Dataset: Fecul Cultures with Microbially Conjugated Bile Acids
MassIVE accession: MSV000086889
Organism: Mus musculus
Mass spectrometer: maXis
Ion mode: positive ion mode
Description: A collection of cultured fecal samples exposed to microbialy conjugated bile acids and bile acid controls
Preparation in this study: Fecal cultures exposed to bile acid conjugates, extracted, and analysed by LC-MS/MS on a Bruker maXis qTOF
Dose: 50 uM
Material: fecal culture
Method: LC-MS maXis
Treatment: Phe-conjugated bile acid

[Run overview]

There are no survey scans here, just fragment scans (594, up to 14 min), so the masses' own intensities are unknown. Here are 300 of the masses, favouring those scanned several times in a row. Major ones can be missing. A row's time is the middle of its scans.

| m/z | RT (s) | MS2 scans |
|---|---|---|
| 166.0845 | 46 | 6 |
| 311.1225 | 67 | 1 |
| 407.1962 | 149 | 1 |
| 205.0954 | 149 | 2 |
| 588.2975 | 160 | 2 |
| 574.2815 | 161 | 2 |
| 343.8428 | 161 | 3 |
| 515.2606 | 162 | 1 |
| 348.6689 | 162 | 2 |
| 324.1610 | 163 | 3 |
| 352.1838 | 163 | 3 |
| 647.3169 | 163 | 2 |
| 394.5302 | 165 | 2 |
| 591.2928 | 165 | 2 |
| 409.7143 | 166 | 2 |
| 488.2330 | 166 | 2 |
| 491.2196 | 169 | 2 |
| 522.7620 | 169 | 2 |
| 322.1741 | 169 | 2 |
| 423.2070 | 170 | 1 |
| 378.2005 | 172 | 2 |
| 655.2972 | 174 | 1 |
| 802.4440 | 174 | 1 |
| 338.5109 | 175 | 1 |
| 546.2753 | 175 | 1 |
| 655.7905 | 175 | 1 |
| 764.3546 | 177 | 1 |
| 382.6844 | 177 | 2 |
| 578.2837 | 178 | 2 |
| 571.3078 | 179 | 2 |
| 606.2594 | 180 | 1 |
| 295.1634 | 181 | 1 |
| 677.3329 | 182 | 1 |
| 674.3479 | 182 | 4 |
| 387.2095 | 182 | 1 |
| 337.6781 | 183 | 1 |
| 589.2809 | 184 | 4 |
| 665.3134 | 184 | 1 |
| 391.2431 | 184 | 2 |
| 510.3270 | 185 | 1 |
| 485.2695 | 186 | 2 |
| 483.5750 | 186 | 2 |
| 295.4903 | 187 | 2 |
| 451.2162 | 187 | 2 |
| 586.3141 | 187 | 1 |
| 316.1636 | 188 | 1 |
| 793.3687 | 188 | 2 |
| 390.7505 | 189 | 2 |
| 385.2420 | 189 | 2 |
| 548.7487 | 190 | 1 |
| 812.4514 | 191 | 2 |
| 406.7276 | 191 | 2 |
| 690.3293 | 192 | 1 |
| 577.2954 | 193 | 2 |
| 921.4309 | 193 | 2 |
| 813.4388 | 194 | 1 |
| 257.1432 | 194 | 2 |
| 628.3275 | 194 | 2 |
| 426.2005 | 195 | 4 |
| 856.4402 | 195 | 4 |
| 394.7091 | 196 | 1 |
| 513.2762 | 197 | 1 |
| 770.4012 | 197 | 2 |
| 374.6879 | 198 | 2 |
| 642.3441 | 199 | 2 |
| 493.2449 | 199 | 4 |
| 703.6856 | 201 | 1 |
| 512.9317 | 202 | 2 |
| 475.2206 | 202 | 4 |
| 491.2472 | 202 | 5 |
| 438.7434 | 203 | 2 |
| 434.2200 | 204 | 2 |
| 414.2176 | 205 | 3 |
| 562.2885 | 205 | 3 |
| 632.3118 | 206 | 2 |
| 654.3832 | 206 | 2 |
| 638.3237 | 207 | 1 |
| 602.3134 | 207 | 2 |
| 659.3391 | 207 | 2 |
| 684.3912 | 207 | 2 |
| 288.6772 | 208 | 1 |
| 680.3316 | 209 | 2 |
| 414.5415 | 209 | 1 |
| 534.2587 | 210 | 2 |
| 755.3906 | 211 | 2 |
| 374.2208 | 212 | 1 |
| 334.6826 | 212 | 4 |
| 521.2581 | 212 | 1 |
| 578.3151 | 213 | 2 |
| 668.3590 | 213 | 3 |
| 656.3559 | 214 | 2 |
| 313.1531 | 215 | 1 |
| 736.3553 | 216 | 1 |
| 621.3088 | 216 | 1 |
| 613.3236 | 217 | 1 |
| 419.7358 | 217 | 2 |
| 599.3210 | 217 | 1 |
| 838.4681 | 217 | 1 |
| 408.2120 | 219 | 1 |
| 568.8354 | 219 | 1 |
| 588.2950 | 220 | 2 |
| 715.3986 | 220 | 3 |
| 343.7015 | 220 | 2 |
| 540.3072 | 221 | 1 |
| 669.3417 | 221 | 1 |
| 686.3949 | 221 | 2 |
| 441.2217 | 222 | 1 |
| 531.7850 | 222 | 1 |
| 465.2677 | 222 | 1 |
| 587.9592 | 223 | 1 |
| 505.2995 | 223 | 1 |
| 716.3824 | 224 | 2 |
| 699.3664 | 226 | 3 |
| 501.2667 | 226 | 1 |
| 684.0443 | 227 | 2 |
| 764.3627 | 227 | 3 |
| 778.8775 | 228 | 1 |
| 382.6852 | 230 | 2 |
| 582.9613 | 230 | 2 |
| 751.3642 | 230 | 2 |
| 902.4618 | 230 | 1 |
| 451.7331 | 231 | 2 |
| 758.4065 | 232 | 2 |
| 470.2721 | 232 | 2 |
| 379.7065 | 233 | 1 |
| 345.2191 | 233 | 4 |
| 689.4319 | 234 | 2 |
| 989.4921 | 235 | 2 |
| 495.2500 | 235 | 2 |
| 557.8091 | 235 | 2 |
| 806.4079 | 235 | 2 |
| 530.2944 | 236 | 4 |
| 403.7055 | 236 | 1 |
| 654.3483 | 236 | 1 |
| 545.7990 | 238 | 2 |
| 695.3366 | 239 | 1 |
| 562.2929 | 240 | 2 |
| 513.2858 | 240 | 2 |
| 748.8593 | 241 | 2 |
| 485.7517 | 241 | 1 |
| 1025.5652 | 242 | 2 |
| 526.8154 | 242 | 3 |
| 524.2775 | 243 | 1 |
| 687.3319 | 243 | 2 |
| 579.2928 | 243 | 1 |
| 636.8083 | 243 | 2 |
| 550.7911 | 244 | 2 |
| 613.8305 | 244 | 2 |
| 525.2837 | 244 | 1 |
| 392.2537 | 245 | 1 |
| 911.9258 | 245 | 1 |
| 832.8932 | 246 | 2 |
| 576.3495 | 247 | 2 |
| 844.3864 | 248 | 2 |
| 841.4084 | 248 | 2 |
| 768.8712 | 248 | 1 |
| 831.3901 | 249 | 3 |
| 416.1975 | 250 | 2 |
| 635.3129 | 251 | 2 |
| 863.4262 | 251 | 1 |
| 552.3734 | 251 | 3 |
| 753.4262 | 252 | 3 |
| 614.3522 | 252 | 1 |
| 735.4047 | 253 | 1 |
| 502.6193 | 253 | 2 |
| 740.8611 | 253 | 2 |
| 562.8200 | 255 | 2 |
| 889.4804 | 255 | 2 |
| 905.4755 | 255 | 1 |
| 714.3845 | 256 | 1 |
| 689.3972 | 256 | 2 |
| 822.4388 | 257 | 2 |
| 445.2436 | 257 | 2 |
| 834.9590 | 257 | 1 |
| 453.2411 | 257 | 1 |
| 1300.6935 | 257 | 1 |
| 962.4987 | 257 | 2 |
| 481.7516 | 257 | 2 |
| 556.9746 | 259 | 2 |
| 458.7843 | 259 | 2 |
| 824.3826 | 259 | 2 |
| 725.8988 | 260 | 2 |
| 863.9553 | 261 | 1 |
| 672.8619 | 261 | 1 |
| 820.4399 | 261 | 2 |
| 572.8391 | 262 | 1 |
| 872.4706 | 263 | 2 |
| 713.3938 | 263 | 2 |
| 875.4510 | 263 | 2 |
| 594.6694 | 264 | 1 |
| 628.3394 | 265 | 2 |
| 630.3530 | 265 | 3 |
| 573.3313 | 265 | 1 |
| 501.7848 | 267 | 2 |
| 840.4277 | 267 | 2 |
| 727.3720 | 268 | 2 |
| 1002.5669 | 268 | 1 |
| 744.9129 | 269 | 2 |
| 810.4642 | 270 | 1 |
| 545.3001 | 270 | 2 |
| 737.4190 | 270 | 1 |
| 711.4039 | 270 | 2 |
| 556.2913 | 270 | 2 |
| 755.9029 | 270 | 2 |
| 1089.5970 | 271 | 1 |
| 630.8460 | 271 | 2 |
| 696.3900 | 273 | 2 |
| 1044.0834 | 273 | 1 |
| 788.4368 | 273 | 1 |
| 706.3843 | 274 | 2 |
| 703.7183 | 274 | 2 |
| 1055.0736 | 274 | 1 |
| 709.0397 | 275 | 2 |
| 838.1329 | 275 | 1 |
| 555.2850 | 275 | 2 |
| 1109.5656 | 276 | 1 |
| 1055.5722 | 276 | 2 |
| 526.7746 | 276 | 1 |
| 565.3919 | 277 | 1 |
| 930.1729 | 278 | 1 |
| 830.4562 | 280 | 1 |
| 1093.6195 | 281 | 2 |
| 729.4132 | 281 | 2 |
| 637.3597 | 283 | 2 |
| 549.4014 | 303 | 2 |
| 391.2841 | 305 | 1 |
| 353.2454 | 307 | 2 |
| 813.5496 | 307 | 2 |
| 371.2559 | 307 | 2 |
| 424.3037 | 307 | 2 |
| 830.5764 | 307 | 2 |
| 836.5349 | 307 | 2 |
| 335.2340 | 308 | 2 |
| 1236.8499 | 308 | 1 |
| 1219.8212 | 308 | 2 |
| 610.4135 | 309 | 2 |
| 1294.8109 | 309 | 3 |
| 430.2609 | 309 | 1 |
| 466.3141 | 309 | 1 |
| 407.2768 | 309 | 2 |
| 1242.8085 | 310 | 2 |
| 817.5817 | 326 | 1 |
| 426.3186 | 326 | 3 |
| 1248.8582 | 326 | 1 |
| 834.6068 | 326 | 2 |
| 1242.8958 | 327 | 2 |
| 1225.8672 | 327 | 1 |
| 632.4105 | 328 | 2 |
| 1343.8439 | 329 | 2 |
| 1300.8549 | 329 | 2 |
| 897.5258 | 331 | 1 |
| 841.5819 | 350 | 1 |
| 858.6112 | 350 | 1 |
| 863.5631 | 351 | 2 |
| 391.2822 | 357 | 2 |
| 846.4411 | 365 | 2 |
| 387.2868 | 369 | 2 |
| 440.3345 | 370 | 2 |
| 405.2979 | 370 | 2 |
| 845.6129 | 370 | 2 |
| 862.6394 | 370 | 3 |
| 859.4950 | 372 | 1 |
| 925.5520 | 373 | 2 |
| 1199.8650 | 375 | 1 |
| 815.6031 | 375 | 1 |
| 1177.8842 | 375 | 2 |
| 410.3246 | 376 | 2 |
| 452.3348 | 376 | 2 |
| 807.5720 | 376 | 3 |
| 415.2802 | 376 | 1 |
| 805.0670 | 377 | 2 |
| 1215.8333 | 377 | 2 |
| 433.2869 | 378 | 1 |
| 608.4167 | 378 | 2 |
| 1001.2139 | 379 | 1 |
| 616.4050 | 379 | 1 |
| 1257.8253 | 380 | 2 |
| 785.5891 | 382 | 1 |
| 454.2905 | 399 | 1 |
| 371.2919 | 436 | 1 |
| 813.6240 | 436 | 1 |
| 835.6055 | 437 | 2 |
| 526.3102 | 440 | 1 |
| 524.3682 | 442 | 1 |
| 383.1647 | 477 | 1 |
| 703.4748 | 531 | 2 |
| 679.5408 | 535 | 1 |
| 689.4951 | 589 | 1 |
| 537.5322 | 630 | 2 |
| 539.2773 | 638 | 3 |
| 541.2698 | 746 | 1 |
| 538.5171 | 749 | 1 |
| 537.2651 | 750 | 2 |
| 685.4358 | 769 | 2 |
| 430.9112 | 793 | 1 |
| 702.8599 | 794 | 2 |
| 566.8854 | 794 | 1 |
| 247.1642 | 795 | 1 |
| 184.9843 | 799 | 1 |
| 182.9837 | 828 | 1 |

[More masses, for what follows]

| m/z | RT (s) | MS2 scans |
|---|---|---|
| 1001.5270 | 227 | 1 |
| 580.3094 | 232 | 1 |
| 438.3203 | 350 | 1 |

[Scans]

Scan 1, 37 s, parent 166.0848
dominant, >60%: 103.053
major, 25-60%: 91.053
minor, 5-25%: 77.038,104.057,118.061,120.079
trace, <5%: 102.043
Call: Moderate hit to Phenylalanine, NC(Cc1ccccc1)C(=O)O; C9H11NO2 as [M+H]+. The formula is firmer than the structure.
Assigned peaks:
m/z 120.079 C8H10N+ (loss of CH2O2)
m/z 103.053 C8H7+ (loss of CH5NO2)
m/z 91.053 C7H7+ (loss of C2H5NO2)
m/z 77.038 C6H5+ (loss of C3H7NO2)

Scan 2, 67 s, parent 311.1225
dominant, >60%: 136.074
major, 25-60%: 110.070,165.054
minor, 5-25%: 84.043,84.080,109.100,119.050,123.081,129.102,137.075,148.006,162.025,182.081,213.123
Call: Tentatively Glutamyltyrosine, NC(CCC(=O)NC(Cc1ccc(O)cc1)C(=O)O)C(=O)O (C14H18N2O6, [M+H]+). Likely class: Carboxylic acids and derivatives.
Assigned peaks:
m/z 213.123 C10H17N2O3+ (loss of C4H2O3)
m/z 182.081 C9H12NO3+ (loss of C5H7NO3)
m/z 165.054 C9H9O3+ (loss of C5H10N2O3)
m/z 136.074 C8H10NO+ (loss of C6H9NO5)
m/z 129.102 C6H13N2O+ (loss of C8H6O5)
m/z 109.100 C8H13+
m/z 84.080 C5H10N+
m/z 84.043 C4H6NO+
Chance of each structure for C14H18N2O6 [M+H]+:
Glutamyltyrosine, NC(CCC(=O)NC(Cc1ccc(O)cc1)C(=O)O)C(=O)O, p=54%
alpha-Glutamyl-Tyrosine, NC(CCC(=O)O)C(=O)NC(Cc1ccc(O)cc1)C(=O)O, p=33%
tyrosylglutamic acid, NC(Cc1ccc(O)cc1)C(=O)NC(CCC(=O)O)C(=O)O, p=4%
other, p=9%

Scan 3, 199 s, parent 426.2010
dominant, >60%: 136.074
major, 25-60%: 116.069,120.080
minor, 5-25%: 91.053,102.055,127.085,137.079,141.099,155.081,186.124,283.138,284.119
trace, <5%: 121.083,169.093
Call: [M+H]+ of C23H27N3O5; a weak lead is Phe-Tyr-Pro, NC(Cc1ccccc1)C(=O)NC(Cc1ccc(O)cc1)C(=O)N1CCCC1C(=O)O or something close to it.
Assigned peaks:
m/z 284.119 C12H18N3O5+ (loss of C11H10)
m/z 155.081 C7H11N2O2+
m/z 136.074 C8H10NO+
m/z 127.085 C6H11N2O+
m/z 120.080 C8H10N+
m/z 116.069 C5H10NO2+
m/z 102.055 C4H8NO2+
m/z 91.053 C7H7+

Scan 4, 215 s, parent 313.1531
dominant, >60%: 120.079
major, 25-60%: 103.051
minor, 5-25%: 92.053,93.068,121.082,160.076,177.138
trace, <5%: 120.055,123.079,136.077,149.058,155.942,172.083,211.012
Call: Likely Phe-Phe, NC(Cc1ccccc1)C(=O)NC(Cc1ccccc1)C(=O)O or a close isomer (C18H20N2O3, [M+H]+).
Assigned peaks:
m/z 177.138 C11H17N2+ (loss of C7H4O3)
m/z 149.058 C9H9O2+ (loss of C9H12N2O)
m/z 123.079 C8H11O+ (loss of C10H10N2O2)
m/z 120.079 C8H10N+ (loss of C10H11NO3)
m/z 93.068 C7H9+

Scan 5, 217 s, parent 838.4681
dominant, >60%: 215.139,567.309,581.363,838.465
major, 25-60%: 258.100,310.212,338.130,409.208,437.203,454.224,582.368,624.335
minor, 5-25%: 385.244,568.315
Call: [M+H]+ of C38H63N9O12; a weak lead is CC(C)CC(NC(=O)C(NC(=O)C1CCCN1C(=O)C(CCC(=O)O)NC(=O)C(N)CCC(N)=O)C(C)C)C(=O)NCC(=O)N1CCCC1C(=O)NC(C(=O)O)C(C)C or something close to it.
Assigned peaks:
m/z 838.465 C38H64N9O12+ precursor
m/z 258.100 C17H12N3+
Chance of each structure for C38H63N9O12 [M+H]+:
CC(C)CC(NC(=O)C(NC(=O)C1CCCN1C(=O)C(CCC(=O)O)NC(=O)C(N)CCC(N)=O)C(C)C)C(=O)NCC(=O)N1CCCC1C(=O)NC(C(=O)O)C(C)C, p=30%
other, p=70%

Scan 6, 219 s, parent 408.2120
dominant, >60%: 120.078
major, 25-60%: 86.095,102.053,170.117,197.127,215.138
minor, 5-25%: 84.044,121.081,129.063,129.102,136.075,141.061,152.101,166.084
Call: [M+H]+ of C20H29N3O6; a weak lead is Glu-Ile-Phe, CCC(C)C(NC(=O)C(N)CCC(=O)O)C(=O)NC(Cc1ccccc1)C(=O)O or something close to it. Likely class: Polypeptides.
Assigned peaks:
m/z 215.138 C10H19N2O3+ (loss of C10H11NO3)
m/z 197.127 C10H17N2O2+
m/z 170.117 C9H16NO2+
m/z 166.084 C9H12NO2+
m/z 152.101 C4H14N3O3+
m/z 136.075 C8H10NO+
m/z 129.102 C6H13N2O+
m/z 86.095 C5H12N+
m/z 84.044 C4H6NO+

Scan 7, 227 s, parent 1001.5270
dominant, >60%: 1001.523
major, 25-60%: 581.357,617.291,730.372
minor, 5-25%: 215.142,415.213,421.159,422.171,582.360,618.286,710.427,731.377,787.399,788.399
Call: [M+H]+ of C47H72N10O14; a weak lead is CC(C)CC(NC(=O)C(NC(=O)C1CCCN1C(=O)C(CCC(=O)O)NC(=O)C(CCC(N)=O)NC(=O)C(N)Cc1ccc(O)cc1)C(C)C)C(=O)NCC(=O)N1CCCC1C(=O)NC(C(=O)O)C(C)C or something close to it. This scan alone may not settle the call.
Assigned peaks:
m/z 1001.523 C47H73N10O14+ precursor
m/z 215.142 C15H19O+
Chance of each structure for C47H72N10O14 [M+H]+:
CC(C)CC(NC(=O)C(NC(=O)C1CCCN1C(=O)C(CCC(=O)O)NC(=O)C(CCC(N)=O)NC(=O)C(N)Cc1ccc(O)cc1)C(C)C)C(=O)NCC(=O)N1CCCC1C(=O)NC(C(=O)O)C(C)C, p=31%
other, p=69%

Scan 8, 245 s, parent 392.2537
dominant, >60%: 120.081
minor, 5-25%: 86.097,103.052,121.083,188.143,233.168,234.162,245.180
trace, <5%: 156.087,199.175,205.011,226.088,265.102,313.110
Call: [M+H]+ of C21H33N3O4; a weak lead is Phe-Leu-Ile, CCC(C)C(NC(=O)C(CC(C)C)NC(=O)C(N)Cc1ccccc1)C(=O)O or something close to it. Likely class: Polypeptides.
Assigned peaks:
m/z 188.143 C13H18N+
m/z 120.081 C8H10N+
m/z 103.052 C8H7+
m/z 86.097 C5H12N+

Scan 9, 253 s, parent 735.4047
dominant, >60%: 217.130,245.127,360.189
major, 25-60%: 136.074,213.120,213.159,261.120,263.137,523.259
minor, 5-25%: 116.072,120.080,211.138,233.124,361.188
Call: [M+H]+ of C39H54N6O8; a weak lead is CC(C)CC(N)C(=O)NC(C(=O)NC(Cc1ccc(O)cc1)C(=O)N1CCCC1C(=O)NC(Cc1ccccc1)C(=O)N1CCCC1C(=O)O)C(C)C or something close to it. Likely class: Polypeptides.
Assigned peaks:
m/z 361.188 C23H25N2O2+
m/z 360.189 C19H26N3O4+
m/z 263.137 C14H19N2O3+
m/z 245.127 C14H17N2O2+
m/z 213.159 C11H21N2O2+
m/z 211.138 C6H19N4O4+
m/z 136.074 C8H10NO+
m/z 120.080 C8H10N+
Chance of each structure for C39H54N6O8 [M+H]+:
CC(C)CC(N)C(=O)NC(C(=O)NC(Cc1ccc(O)cc1)C(=O)N1CCCC1C(=O)NC(Cc1ccccc1)C(=O)N1CCCC1C(=O)O)C(C)C, p=38%
CCC(C)C(NC(=O)C(N)C(C)C)C(=O)NC(Cc1ccc(O)cc1)C(=O)N1CCCC1C(=O)NC(Cc1ccccc1)C(=O)N1CCCC1C(=O)O (in silico), p=3%
other, p=59%

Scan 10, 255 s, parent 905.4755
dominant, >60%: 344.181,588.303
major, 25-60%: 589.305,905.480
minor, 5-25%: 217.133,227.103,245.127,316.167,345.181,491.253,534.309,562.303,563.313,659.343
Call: [M+H]+ of C46H64N8O11; a weak lead is CC(NC(=O)C(NC(=O)C(N)Cc1ccccc1)C(C)C)C(=O)N1CCCC1C(=O)NC(Cc1ccccc1)C(=O)N1CCCC1C(=O)NC(CCC(=O)O)C(=O)NC(C(=O)O)C(C)C or something close to it. Likely class: Carboxylic acids and derivatives.
Assigned peaks:
m/z 245.127 C14H17N2O2+
m/z 217.133 C13H17N2O+

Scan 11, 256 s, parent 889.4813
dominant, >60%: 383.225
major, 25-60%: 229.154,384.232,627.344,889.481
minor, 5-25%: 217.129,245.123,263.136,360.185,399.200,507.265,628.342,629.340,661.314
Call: [M+H]+ of C46H64N8O10; a weak lead is CCC(C)C(NC(=O)C1CCCN1C(=O)CNC(=O)C1CCCN1C(=O)C(Cc1ccccc1)NC(=O)C1CCCN1C(=O)C(Cc1ccc(O)cc1)NC(=O)C(N)C(C)C)C(=O)O or something close to it. Likely class: Carboxylic acids and derivatives.
Assigned peaks:
m/z 889.481 C46H65N8O10+ precursor
m/z 229.154 C11H21N2O3+
m/z 217.129 C8H17N4O3+
Chance of each structure for C46H64N8O10 [M+H]+:
CCC(C)C(NC(=O)C1CCCN1C(=O)CNC(=O)C1CCCN1C(=O)C(Cc1ccccc1)NC(=O)C1CCCN1C(=O)C(Cc1ccc(O)cc1)NC(=O)C(N)C(C)C)C(=O)O, p=38%
other, p=62%

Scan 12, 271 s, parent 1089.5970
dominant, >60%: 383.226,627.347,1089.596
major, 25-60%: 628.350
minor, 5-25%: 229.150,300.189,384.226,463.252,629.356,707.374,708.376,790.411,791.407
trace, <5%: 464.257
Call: [M+H]+ of C55H80N10O13; a weak lead is CCC(C)C(NC(=O)C1CCCN1C(=O)CNC(=O)C1CCCN1C(=O)C(Cc1ccccc1)NC(=O)C1CCCN1C(=O)C(Cc1ccc(O)cc1)NC(=O)C(NC(=O)C(CC(C)C)NC(=O)C(N)CO)C(C)C)C(=O)O or something close to it. Likely class: Polypeptides.

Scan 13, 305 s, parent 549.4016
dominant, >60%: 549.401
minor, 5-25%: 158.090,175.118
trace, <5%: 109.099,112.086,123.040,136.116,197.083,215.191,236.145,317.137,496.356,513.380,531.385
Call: Likely Arg-UDCA, CC(CCC(=O)NC(CCCNC(=N)N)C(=O)O)C1CCC2C3C(O)CC4CC(O)CCC4(C)C3CCC12C or a close isomer (C30H52N4O5, [M+H]+). This scan alone may not settle the call.
Assigned peaks:
m/z 549.401 C30H53N4O5+ precursor
m/z 531.385 C30H51N4O4+ (loss of H2O)
m/z 175.118 C6H15N4O2+
m/z 158.090 C6H12N3O2+
m/z 123.040 C2H7N2O4+
m/z 112.086 C5H10N3+
Chance of each structure for C30H52N4O5 [M+H]+:
Arg-UDCA, CC(CCC(=O)NC(CCCNC(=N)N)C(=O)O)C1CCC2C3C(O)CC4CC(O)CCC4(C)C3CCC12C, p=9%
Arg-DCA, CC(CCC(=O)NC(CCCNC(=N)N)C(=O)O)C1CCC2C3CCC4CC(O)CCC4(C)C3CC(O)C12C, p=4%
other, p=87%

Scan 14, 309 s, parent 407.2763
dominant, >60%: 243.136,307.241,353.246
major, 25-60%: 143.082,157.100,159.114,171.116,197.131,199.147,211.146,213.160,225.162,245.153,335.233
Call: Level 3: C24H38O5 | [M+H]+ | 3-alpha-7-beta-12-keto or isomer | CC12CCC(O)CC1CC(O)C1C2CC(=O)C2(C)C(C(C)CCC(=O)O)CCC12.
Assigned peaks:
m/z 353.246 C24H33O2+ (loss of 3 H2O)
m/z 335.233 C24H31O+
m/z 307.241 C23H31+
m/z 245.153 C16H21O2+ (loss of C8H18O3)
m/z 213.160 C16H21+ (loss of C8H18O5)
m/z 211.146 C16H19+
m/z 199.147 C15H19+
m/z 197.131 C15H17+
m/z 171.116 C13H15+
m/z 157.100 C12H13+

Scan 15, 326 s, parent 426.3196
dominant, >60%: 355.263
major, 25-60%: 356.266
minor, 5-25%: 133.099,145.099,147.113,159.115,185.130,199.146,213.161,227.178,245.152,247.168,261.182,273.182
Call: cholic acid, C24H40O5, [M+NH4]+, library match (level 2). SMILES CC(CCC(=O)O)C1CCC2C3C(O)CC4CC(O)CCC4(C)C3CC(O)C12C.
Assigned peaks:
m/z 355.263 C24H35O2+
m/z 227.178 C17H23+
m/z 213.161 C16H21+
m/z 199.146 C15H19+
m/z 185.130 C14H17+
m/z 159.115 C12H15+
m/z 145.099 C11H13+
m/z 133.099 C10H13+

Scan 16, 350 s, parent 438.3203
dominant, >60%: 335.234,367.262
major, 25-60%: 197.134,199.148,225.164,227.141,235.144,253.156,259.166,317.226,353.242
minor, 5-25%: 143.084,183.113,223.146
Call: Tentatively COC(=O)CCC(C)C1CCC2C3C(=O)CC4CC(O)CCC4(C)C3CC(O)C12C (C25H40O5, [M+NH4]+). Likely class: Steroids and steroid derivatives.
Assigned peaks:
m/z 367.262 C25H35O2+
m/z 353.242 C24H33O2+
m/z 335.234 C24H31O+
m/z 235.144 C18H19+
m/z 227.141 C16H19O+
m/z 225.164 C17H21+
m/z 223.146 C17H19+
m/z 199.148 C15H19+
m/z 143.084 C11H11+
Chance of each structure for C25H40O5 [M+NH4]+:
COC(=O)CCC(C)C1CCC2C3C(=O)CC4CC(O)CCC4(C)C3CC(O)C12C, p=51%
other, p=49%

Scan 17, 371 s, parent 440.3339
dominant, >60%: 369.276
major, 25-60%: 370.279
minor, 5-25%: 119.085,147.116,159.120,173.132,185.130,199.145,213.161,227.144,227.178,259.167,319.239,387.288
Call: Likely Cholic Acid, Methyl Ester, COC(=O)CCC(C)C1CCC2C3C(O)CC4CC(O)CCC4(C)C3CC(O)C12C or a close isomer (C25H42O5, [M+NH4]+). Likely class: Steroids and steroid derivatives.
Assigned peaks:
m/z 387.288 C25H39O3+ (loss of 2 H2O + NH3)
m/z 369.276 C25H37O2+
m/z 227.178 C17H23+
m/z 213.161 C16H21+
m/z 199.145 C15H19+
m/z 185.130 C14H17+
m/z 173.132 C13H17+
m/z 147.116 C11H15+
m/z 119.085 C9H11+
Chance of each structure for C25H42O5 [M+NH4]+:
Cholic Acid, Methyl Ester, COC(=O)CCC(C)C1CCC2C3C(O)CC4CC(O)CCC4(C)C3CC(O)C12C, p=9%
COC(=O)CCC(C)C1CC(O)C2C3C(O)CC4CC(O)CCC4(C)C3CCC12C, p=6%
other, p=85%

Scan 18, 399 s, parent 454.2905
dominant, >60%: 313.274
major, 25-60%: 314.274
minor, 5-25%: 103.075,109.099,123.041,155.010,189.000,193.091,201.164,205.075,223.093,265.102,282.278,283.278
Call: LPE 16:0, C21H44NO7P, [M+H]+; lysophosphatidylethanolamine by its class-specific fragments.
Assigned peaks:
m/z 282.278 C18H36NO+ (loss of C3H9O6P)
m/z 223.093 C12H15O4+
m/z 201.164 C15H21+
m/z 155.010 C3H8O5P+
m/z 109.099 C8H13+
m/z 103.075 C5H11O2+

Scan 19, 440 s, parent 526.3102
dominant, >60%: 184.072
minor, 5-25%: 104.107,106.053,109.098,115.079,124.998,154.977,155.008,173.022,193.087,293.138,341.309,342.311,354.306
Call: A weak lead: PC 16:0;O, C24H48NO9P, [M+H]+.
Assigned peaks:
m/z 155.008 C3H8O5P+
m/z 124.998 C2H6O4P+
m/z 104.107 C5H14NO+

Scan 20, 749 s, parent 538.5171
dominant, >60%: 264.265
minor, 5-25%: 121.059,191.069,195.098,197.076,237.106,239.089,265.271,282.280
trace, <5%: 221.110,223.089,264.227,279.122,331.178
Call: Fragments are those of a ceramide. Mass fits Cer 18:1;O2/16:0, C34H67NO3, as [M+H]+. Double-bond positions are not determined.
Assigned peaks:
m/z 264.265 C18H34N+

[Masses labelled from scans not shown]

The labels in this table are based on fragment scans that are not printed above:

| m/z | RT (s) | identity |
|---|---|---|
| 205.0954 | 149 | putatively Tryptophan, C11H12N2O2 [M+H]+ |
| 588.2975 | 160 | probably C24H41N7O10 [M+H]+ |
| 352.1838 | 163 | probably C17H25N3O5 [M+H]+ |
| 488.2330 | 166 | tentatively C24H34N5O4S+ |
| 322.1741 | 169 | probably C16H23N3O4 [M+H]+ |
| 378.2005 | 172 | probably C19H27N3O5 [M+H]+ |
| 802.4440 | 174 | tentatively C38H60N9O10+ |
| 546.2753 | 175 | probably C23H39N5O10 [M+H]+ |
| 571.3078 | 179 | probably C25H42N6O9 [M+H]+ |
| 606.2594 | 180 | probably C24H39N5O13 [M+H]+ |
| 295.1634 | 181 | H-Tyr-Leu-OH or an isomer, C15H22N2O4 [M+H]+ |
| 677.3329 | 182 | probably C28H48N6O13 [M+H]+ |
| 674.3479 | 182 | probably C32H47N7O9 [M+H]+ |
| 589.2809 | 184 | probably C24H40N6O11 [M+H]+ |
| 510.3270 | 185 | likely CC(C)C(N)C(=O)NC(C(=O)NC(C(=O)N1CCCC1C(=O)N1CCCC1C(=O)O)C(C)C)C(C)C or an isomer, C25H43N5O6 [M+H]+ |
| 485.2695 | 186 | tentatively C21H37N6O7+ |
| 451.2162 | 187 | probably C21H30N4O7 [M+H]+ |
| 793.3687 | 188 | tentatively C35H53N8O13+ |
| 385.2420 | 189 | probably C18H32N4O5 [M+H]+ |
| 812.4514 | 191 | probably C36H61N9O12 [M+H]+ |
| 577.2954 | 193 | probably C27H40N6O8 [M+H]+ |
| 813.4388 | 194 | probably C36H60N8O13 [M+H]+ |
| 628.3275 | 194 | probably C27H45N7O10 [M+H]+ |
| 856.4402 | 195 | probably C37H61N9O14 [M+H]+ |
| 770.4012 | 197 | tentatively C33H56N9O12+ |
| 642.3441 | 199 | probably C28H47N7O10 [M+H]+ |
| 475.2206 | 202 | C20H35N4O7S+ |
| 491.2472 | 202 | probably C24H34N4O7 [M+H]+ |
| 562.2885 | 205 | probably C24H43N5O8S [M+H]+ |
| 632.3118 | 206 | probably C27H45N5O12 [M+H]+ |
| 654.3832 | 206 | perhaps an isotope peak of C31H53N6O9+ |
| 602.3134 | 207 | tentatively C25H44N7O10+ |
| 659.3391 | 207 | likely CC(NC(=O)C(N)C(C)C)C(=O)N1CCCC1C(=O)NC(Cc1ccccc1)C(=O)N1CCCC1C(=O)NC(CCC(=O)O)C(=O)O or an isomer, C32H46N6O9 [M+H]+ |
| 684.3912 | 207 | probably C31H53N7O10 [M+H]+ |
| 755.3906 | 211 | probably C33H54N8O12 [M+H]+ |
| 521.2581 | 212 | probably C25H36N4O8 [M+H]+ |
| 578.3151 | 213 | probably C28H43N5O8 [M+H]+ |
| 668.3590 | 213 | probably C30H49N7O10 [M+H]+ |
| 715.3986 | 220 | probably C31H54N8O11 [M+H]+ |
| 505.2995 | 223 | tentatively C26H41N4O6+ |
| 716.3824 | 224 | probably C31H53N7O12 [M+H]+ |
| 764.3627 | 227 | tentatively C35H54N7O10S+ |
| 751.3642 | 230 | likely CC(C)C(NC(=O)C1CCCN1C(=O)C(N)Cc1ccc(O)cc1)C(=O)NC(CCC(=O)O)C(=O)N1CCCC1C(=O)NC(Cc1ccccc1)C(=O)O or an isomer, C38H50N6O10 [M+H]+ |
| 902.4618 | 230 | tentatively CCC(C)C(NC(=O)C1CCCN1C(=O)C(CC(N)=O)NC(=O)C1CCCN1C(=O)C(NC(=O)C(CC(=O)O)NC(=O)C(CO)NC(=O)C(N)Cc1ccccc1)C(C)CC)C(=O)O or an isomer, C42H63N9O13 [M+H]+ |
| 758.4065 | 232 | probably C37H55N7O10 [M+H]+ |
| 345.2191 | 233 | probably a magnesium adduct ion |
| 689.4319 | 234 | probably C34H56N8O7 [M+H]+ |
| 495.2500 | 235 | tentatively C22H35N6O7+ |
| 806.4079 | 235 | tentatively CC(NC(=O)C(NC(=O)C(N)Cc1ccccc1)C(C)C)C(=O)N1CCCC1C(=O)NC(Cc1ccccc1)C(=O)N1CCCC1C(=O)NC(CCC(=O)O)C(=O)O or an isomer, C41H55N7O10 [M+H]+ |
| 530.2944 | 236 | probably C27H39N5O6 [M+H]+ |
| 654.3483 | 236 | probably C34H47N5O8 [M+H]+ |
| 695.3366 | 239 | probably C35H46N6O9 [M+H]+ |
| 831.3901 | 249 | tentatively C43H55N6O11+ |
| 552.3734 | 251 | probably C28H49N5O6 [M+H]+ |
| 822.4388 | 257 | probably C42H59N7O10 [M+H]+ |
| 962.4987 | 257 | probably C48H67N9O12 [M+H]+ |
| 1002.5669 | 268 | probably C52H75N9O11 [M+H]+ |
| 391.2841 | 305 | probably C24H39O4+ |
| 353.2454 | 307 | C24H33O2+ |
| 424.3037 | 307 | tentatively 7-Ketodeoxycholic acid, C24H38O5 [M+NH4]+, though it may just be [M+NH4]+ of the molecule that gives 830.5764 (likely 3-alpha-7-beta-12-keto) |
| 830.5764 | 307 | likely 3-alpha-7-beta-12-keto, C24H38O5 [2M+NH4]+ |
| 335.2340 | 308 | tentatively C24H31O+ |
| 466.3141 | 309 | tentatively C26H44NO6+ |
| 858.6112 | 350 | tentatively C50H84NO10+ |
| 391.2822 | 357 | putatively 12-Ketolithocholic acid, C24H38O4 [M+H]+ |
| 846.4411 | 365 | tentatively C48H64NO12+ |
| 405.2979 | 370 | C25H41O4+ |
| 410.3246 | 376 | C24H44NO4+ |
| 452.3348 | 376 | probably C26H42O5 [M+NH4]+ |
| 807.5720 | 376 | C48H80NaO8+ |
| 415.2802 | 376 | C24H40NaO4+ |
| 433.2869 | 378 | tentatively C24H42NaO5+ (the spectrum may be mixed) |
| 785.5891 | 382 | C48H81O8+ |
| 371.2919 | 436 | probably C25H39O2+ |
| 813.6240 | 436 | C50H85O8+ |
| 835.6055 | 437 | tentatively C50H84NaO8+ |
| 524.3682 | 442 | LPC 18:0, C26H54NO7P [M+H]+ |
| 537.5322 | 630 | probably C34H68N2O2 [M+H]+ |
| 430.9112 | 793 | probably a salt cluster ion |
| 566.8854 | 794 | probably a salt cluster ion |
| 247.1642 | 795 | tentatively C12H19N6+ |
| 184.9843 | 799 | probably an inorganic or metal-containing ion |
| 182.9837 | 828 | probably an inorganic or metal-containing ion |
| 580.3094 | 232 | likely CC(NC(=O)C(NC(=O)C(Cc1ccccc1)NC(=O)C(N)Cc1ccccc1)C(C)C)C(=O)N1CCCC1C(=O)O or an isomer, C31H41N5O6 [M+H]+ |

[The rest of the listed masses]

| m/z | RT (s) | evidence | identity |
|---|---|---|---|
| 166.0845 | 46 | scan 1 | tentatively Phenylalanine or an isomer, C9H11NO2 [M+H]+ |
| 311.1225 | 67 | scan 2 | tentatively Glutamyltyrosine, C14H18N2O6 [M+H]+ |
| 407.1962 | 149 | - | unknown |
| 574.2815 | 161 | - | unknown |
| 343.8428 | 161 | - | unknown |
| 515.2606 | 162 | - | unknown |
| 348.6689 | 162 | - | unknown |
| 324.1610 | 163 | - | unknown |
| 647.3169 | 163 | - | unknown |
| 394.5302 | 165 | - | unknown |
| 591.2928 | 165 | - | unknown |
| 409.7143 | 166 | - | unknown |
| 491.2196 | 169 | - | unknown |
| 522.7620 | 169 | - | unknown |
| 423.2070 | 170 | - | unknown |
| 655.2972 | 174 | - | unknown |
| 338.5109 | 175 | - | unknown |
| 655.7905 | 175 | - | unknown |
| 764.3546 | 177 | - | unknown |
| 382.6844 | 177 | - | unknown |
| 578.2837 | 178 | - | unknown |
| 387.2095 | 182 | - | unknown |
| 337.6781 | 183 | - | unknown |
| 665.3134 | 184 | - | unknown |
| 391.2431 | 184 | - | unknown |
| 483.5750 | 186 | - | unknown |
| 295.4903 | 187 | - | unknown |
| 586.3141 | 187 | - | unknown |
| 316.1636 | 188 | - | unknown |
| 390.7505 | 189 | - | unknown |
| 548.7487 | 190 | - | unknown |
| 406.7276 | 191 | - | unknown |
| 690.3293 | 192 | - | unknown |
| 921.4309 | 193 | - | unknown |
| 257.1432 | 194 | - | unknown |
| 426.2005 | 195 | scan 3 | tentatively Phe-Tyr-Pro or an isomer, C23H27N3O5 [M+H]+ |
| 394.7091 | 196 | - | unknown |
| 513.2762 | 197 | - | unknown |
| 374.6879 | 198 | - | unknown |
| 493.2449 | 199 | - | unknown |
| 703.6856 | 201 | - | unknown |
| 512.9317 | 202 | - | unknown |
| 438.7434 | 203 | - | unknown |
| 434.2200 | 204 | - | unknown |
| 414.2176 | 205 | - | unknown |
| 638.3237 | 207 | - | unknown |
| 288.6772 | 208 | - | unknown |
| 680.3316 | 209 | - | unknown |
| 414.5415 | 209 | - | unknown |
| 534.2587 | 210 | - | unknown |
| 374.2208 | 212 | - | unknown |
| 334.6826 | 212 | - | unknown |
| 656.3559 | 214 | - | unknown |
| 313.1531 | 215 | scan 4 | likely Phe-Phe or an isomer, C18H20N2O3 [M+H]+ |
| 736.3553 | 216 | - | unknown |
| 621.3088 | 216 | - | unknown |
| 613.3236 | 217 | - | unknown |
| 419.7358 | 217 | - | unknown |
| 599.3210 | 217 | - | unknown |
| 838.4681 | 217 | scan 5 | tentatively CC(C)CC(NC(=O)C(NC(=O)C1CCCN1C(=O)C(CCC(=O)O)NC(=O)C(N)CCC(N)=O)C(C)C)C(=O)NCC(=O)N1CCCC1C(=O)NC(C(=O)O)C(C)C or an isomer, C38H63N9O12 [M+H]+ |
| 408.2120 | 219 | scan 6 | tentatively Glu-Ile-Phe or an isomer, C20H29N3O6 [M+H]+ |
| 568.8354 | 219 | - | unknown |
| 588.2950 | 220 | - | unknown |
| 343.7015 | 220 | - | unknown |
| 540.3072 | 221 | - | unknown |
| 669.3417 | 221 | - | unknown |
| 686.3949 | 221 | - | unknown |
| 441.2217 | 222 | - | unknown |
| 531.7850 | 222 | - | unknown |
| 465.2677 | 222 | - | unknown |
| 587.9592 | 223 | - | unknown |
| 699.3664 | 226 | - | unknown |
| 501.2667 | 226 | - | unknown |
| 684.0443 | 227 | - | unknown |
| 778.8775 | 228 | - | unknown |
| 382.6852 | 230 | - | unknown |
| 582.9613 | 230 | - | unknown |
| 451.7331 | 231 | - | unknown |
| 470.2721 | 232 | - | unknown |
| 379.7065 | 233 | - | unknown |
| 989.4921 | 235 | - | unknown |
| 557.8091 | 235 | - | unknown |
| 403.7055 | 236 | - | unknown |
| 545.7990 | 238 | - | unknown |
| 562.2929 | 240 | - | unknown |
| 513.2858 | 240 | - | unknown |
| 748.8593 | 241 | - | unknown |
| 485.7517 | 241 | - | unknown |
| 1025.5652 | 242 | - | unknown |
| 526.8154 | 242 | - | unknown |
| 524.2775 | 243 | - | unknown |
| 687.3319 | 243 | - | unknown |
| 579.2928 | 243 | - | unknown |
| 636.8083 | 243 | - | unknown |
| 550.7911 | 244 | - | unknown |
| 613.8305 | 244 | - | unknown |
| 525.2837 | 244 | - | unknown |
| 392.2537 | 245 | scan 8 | tentatively Phe-Leu-Ile or an isomer, C21H33N3O4 [M+H]+ |
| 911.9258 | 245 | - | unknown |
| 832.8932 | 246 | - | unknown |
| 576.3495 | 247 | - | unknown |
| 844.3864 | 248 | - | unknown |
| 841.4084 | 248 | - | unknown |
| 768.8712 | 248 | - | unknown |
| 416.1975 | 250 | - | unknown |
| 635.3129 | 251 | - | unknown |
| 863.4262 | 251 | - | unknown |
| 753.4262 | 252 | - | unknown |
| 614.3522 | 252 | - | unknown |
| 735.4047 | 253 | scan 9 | tentatively CC(C)CC(N)C(=O)NC(C(=O)NC(Cc1ccc(O)cc1)C(=O)N1CCCC1C(=O)NC(Cc1ccccc1)C(=O)N1CCCC1C(=O)O)C(C)C or an isomer, C39H54N6O8 [M+H]+ |
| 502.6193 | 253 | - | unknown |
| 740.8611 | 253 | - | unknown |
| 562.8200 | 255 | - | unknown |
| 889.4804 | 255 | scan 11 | tentatively CCC(C)C(NC(=O)C1CCCN1C(=O)CNC(=O)C1CCCN1C(=O)C(Cc1ccccc1)NC(=O)C1CCCN1C(=O)C(Cc1ccc(O)cc1)NC(=O)C(N)C(C)C)C(=O)O or an isomer, C46H64N8O10 [M+H]+ |
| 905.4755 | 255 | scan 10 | tentatively CC(NC(=O)C(NC(=O)C(N)Cc1ccccc1)C(C)C)C(=O)N1CCCC1C(=O)NC(Cc1ccccc1)C(=O)N1CCCC1C(=O)NC(CCC(=O)O)C(=O)NC(C(=O)O)C(C)C or an isomer, C46H64N8O11 [M+H]+ |
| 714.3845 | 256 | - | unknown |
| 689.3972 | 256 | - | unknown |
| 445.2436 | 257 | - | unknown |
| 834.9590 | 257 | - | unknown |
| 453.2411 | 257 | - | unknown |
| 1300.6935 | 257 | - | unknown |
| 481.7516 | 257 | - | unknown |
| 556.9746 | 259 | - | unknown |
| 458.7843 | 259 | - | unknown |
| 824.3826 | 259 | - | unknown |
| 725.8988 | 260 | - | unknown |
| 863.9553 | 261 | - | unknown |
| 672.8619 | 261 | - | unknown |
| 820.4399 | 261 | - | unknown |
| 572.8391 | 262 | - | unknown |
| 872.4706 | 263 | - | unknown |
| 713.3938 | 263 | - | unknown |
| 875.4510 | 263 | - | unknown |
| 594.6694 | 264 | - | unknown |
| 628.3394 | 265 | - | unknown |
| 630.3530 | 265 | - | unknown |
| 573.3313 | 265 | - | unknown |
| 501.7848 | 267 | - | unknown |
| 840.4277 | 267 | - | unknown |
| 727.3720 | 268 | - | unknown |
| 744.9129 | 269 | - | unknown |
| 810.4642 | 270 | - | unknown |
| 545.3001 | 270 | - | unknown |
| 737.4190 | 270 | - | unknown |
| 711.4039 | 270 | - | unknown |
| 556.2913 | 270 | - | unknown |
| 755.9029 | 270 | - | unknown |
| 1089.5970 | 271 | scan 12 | tentatively CCC(C)C(NC(=O)C1CCCN1C(=O)CNC(=O)C1CCCN1C(=O)C(Cc1ccccc1)NC(=O)C1CCCN1C(=O)C(Cc1ccc(O)cc1)NC(=O)C(NC(=O)C(CC(C)C)NC(=O)C(N)CO)C(C)C)C(=O)O or an isomer, C55H80N10O13 [M+H]+ |
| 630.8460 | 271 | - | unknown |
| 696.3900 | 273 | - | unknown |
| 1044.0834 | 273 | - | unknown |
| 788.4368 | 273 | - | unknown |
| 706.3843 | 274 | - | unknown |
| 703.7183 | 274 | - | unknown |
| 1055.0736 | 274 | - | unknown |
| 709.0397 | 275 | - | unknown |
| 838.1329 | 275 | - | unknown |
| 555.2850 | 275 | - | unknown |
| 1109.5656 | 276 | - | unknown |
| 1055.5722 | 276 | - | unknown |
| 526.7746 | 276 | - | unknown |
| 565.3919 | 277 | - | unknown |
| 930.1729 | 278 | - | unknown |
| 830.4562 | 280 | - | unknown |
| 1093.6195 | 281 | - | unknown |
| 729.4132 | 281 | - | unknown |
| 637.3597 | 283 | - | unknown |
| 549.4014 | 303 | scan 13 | likely Arg-UDCA or an isomer, C30H52N4O5 [M+H]+ |
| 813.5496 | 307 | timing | probably [2M+H]+ of the molecule that gives 830.5764 (likely 3-alpha-7-beta-12-keto) |
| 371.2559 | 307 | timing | probably [M+H-2H2O]+ of the molecule that gives 830.5764 (likely 3-alpha-7-beta-12-keto) |
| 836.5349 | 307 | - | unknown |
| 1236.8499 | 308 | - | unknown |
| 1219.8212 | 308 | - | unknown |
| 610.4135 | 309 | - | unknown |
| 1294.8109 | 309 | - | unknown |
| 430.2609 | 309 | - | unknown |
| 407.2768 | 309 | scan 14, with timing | probably [M+H]+ of the molecule that gives 830.5764 (likely 3-alpha-7-beta-12-keto) |
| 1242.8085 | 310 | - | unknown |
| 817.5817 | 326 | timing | probably [2M+H]+ of the molecule that gives 426.3186 (putatively cholic acid) |
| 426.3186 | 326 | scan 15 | putatively cholic acid, C24H40O5 [M+NH4]+ |
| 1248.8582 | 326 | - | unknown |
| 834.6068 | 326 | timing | probably [2M+NH4]+ of the molecule that gives 426.3186 (putatively cholic acid) |
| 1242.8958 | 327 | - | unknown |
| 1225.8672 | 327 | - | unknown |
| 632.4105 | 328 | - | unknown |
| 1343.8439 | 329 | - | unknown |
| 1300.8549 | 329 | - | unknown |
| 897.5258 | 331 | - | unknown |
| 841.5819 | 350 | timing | probably [2M+H]+ of the molecule that gives 438.3203 (C25H40O5) |
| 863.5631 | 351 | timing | probably [2M+Na]+ of the molecule that gives 438.3203 (C25H40O5) |
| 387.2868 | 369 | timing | probably [M+H-2H2O]+ of the molecule that gives 440.3345 (likely Cholic Acid, Methyl Ester or an isomer) |
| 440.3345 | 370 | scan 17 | likely Cholic Acid, Methyl Ester or an isomer, C25H42O5 [M+NH4]+ |
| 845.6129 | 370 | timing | probably [2M+H]+ of the molecule that gives 440.3345 (likely Cholic Acid, Methyl Ester or an isomer) |
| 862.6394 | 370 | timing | probably [2M+NH4]+ of the molecule that gives 440.3345 (likely Cholic Acid, Methyl Ester or an isomer) |
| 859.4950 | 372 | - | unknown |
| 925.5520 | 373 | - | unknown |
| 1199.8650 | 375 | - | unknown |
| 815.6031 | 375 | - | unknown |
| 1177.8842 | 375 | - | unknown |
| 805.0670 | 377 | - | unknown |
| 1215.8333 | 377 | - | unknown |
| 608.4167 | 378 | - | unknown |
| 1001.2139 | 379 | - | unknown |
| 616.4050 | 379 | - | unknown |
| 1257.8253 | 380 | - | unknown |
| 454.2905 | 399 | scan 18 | LPE 16:0, C21H44NO7P [M+H]+ |
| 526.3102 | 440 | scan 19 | tentatively PC 16:0;O, C24H48NO9P [M+H]+ |
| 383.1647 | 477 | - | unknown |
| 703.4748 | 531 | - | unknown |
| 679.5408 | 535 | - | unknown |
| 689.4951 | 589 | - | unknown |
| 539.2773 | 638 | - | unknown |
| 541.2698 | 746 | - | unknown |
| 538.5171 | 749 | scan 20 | Cer 18:1;O2/16:0, C34H67NO3 [M+H]+ |
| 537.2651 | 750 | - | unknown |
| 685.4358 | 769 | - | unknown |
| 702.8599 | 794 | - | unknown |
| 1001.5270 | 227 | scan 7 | tentatively CC(C)CC(NC(=O)C(NC(=O)C1CCCN1C(=O)C(CCC(=O)O)NC(=O)C(CCC(N)=O)NC(=O)C(N)Cc1ccc(O)cc1)C(C)C)C(=O)NCC(=O)N1CCCC1C(=O)NC(C(=O)O)C(C)C or an isomer, C47H72N10O14 [M+H]+ |
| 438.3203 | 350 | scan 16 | tentatively COC(=O)CCC(C)C1CCC2C3C(=O)CC4CC(O)CCC4(C)C3CC(O)C12C, C25H40O5 [M+NH4]+ |

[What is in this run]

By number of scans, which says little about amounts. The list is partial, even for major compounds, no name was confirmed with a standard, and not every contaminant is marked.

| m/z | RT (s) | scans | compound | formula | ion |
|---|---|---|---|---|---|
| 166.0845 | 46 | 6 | tentatively Phenylalanine or an isomer | C9H11NO2 | [M+H]+ |
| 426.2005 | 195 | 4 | tentatively Phe-Tyr-Pro or an isomer | C23H27N3O5 | [M+H]+ |
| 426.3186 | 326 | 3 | putatively cholic acid | C24H40O5 | [M+NH4]+ |
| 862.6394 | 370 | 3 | likely Cholic Acid, Methyl Ester or an isomer | C25H42O5 | probably [2M+NH4]+ |
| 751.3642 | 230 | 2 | likely CC(C)C(NC(=O)C1CCCN1C(=O)C(N)Cc1ccc(O)cc1)C(=O)NC(CCC(=O)O)C(=O)N1CCCC1C(=O)NC(Cc1ccccc1)C(=O)O or an isomer | C38H50N6O10 | [M+H]+ |
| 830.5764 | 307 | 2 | likely 3-alpha-7-beta-12-keto | C24H38O5 | [2M+NH4]+ |
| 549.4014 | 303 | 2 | likely Arg-UDCA or an isomer | C30H52N4O5 | [M+H]+ |
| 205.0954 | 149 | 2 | putatively Tryptophan | C11H12N2O2 | [M+H]+ |
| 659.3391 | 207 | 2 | likely CC(NC(=O)C(N)C(C)C)C(=O)N1CCCC1C(=O)NC(Cc1ccccc1)C(=O)N1CCCC1C(=O)NC(CCC(=O)O)C(=O)O or an isomer | C32H46N6O9 | [M+H]+ |
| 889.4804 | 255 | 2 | tentatively CCC(C)C(NC(=O)C1CCCN1C(=O)CNC(=O)C1CCCN1C(=O)C(Cc1ccccc1)NC(=O)C1CCCN1C(=O)C(Cc1ccc(O)cc1)NC(=O)C(N)C(C)C)C(=O)O or an isomer | C46H64N8O10 | [M+H]+ |
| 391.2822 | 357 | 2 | putatively 12-Ketolithocholic acid | C24H38O4 | [M+H]+ |
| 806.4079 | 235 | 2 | tentatively CC(NC(=O)C(NC(=O)C(N)Cc1ccccc1)C(C)C)C(=O)N1CCCC1C(=O)NC(Cc1ccccc1)C(=O)N1CCCC1C(=O)NC(CCC(=O)O)C(=O)O or an isomer | C41H55N7O10 | [M+H]+ |
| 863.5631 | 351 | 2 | tentatively COC(=O)CCC(C)C1CCC2C3C(=O)CC4CC(O)CCC4(C)C3CC(O)C12C | C25H40O5 | probably [2M+Na]+ |
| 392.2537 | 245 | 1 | tentatively Phe-Leu-Ile or an isomer | C21H33N3O4 | [M+H]+ |
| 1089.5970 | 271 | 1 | tentatively CCC(C)C(NC(=O)C1CCCN1C(=O)CNC(=O)C1CCCN1C(=O)C(Cc1ccccc1)NC(=O)C1CCCN1C(=O)C(Cc1ccc(O)cc1)NC(=O)C(NC(=O)C(CC(C)C)NC(=O)C(N)CO)C(C)C)C(=O)O or an isomer | C55H80N10O13 | [M+H]+ |
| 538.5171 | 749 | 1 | Cer 18:1;O2/16:0 | C34H67NO3 | [M+H]+ |
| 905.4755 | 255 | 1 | tentatively CC(NC(=O)C(NC(=O)C(N)Cc1ccccc1)C(C)C)C(=O)N1CCCC1C(=O)NC(Cc1ccccc1)C(=O)N1CCCC1C(=O)NC(CCC(=O)O)C(=O)NC(C(=O)O)C(C)C or an isomer | C46H64N8O11 | [M+H]+ |
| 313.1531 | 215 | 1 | likely Phe-Phe or an isomer | C18H20N2O3 | [M+H]+ |
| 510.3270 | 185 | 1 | likely CC(C)C(N)C(=O)NC(C(=O)NC(C(=O)N1CCCC1C(=O)N1CCCC1C(=O)O)C(C)C)C(C)C or an isomer | C25H43N5O6 | [M+H]+ |
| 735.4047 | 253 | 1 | tentatively CC(C)CC(N)C(=O)NC(C(=O)NC(Cc1ccc(O)cc1)C(=O)N1CCCC1C(=O)NC(Cc1ccccc1)C(=O)N1CCCC1C(=O)O)C(C)C or an isomer | C39H54N6O8 | [M+H]+ |
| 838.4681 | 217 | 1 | tentatively CC(C)CC(NC(=O)C(NC(=O)C1CCCN1C(=O)C(CCC(=O)O)NC(=O)C(N)CCC(N)=O)C(C)C)C(=O)NCC(=O)N1CCCC1C(=O)NC(C(=O)O)C(C)C or an isomer | C38H63N9O12 | [M+H]+ |
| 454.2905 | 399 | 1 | LPE 16:0 | C21H44NO7P | [M+H]+ |
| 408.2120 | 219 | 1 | tentatively Glu-Ile-Phe or an isomer | C20H29N3O6 | [M+H]+ |
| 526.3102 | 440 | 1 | tentatively PC 16:0;O | C24H48NO9P | [M+H]+ |
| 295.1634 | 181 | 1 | H-Tyr-Leu-OH or an isomer | C15H22N2O4 | [M+H]+ |
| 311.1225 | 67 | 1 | tentatively Glutamyltyrosine | C14H18N2O6 | [M+H]+ |
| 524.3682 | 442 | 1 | LPC 18:0 | C26H54NO7P | [M+H]+ |
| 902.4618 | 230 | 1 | tentatively CCC(C)C(NC(=O)C1CCCN1C(=O)C(CC(N)=O)NC(=O)C1CCCN1C(=O)C(NC(=O)C(CC(=O)O)NC(=O)C(CO)NC(=O)C(N)Cc1ccccc1)C(C)CC)C(=O)O or an isomer | C42H63N9O13 | [M+H]+ |
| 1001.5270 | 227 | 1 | tentatively CC(C)CC(NC(=O)C(NC(=O)C1CCCN1C(=O)C(CCC(=O)O)NC(=O)C(CCC(N)=O)NC(=O)C(N)Cc1ccc(O)cc1)C(C)C)C(=O)NCC(=O)N1CCCC1C(=O)NC(C(=O)O)C(C)C or an isomer | C47H72N10O14 | [M+H]+ |
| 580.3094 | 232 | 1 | likely CC(NC(=O)C(NC(=O)C(Cc1ccccc1)NC(=O)C(N)Cc1ccccc1)C(C)C)C(=O)N1CCCC1C(=O)O or an isomer | C31H41N5O6 | [M+H]+ |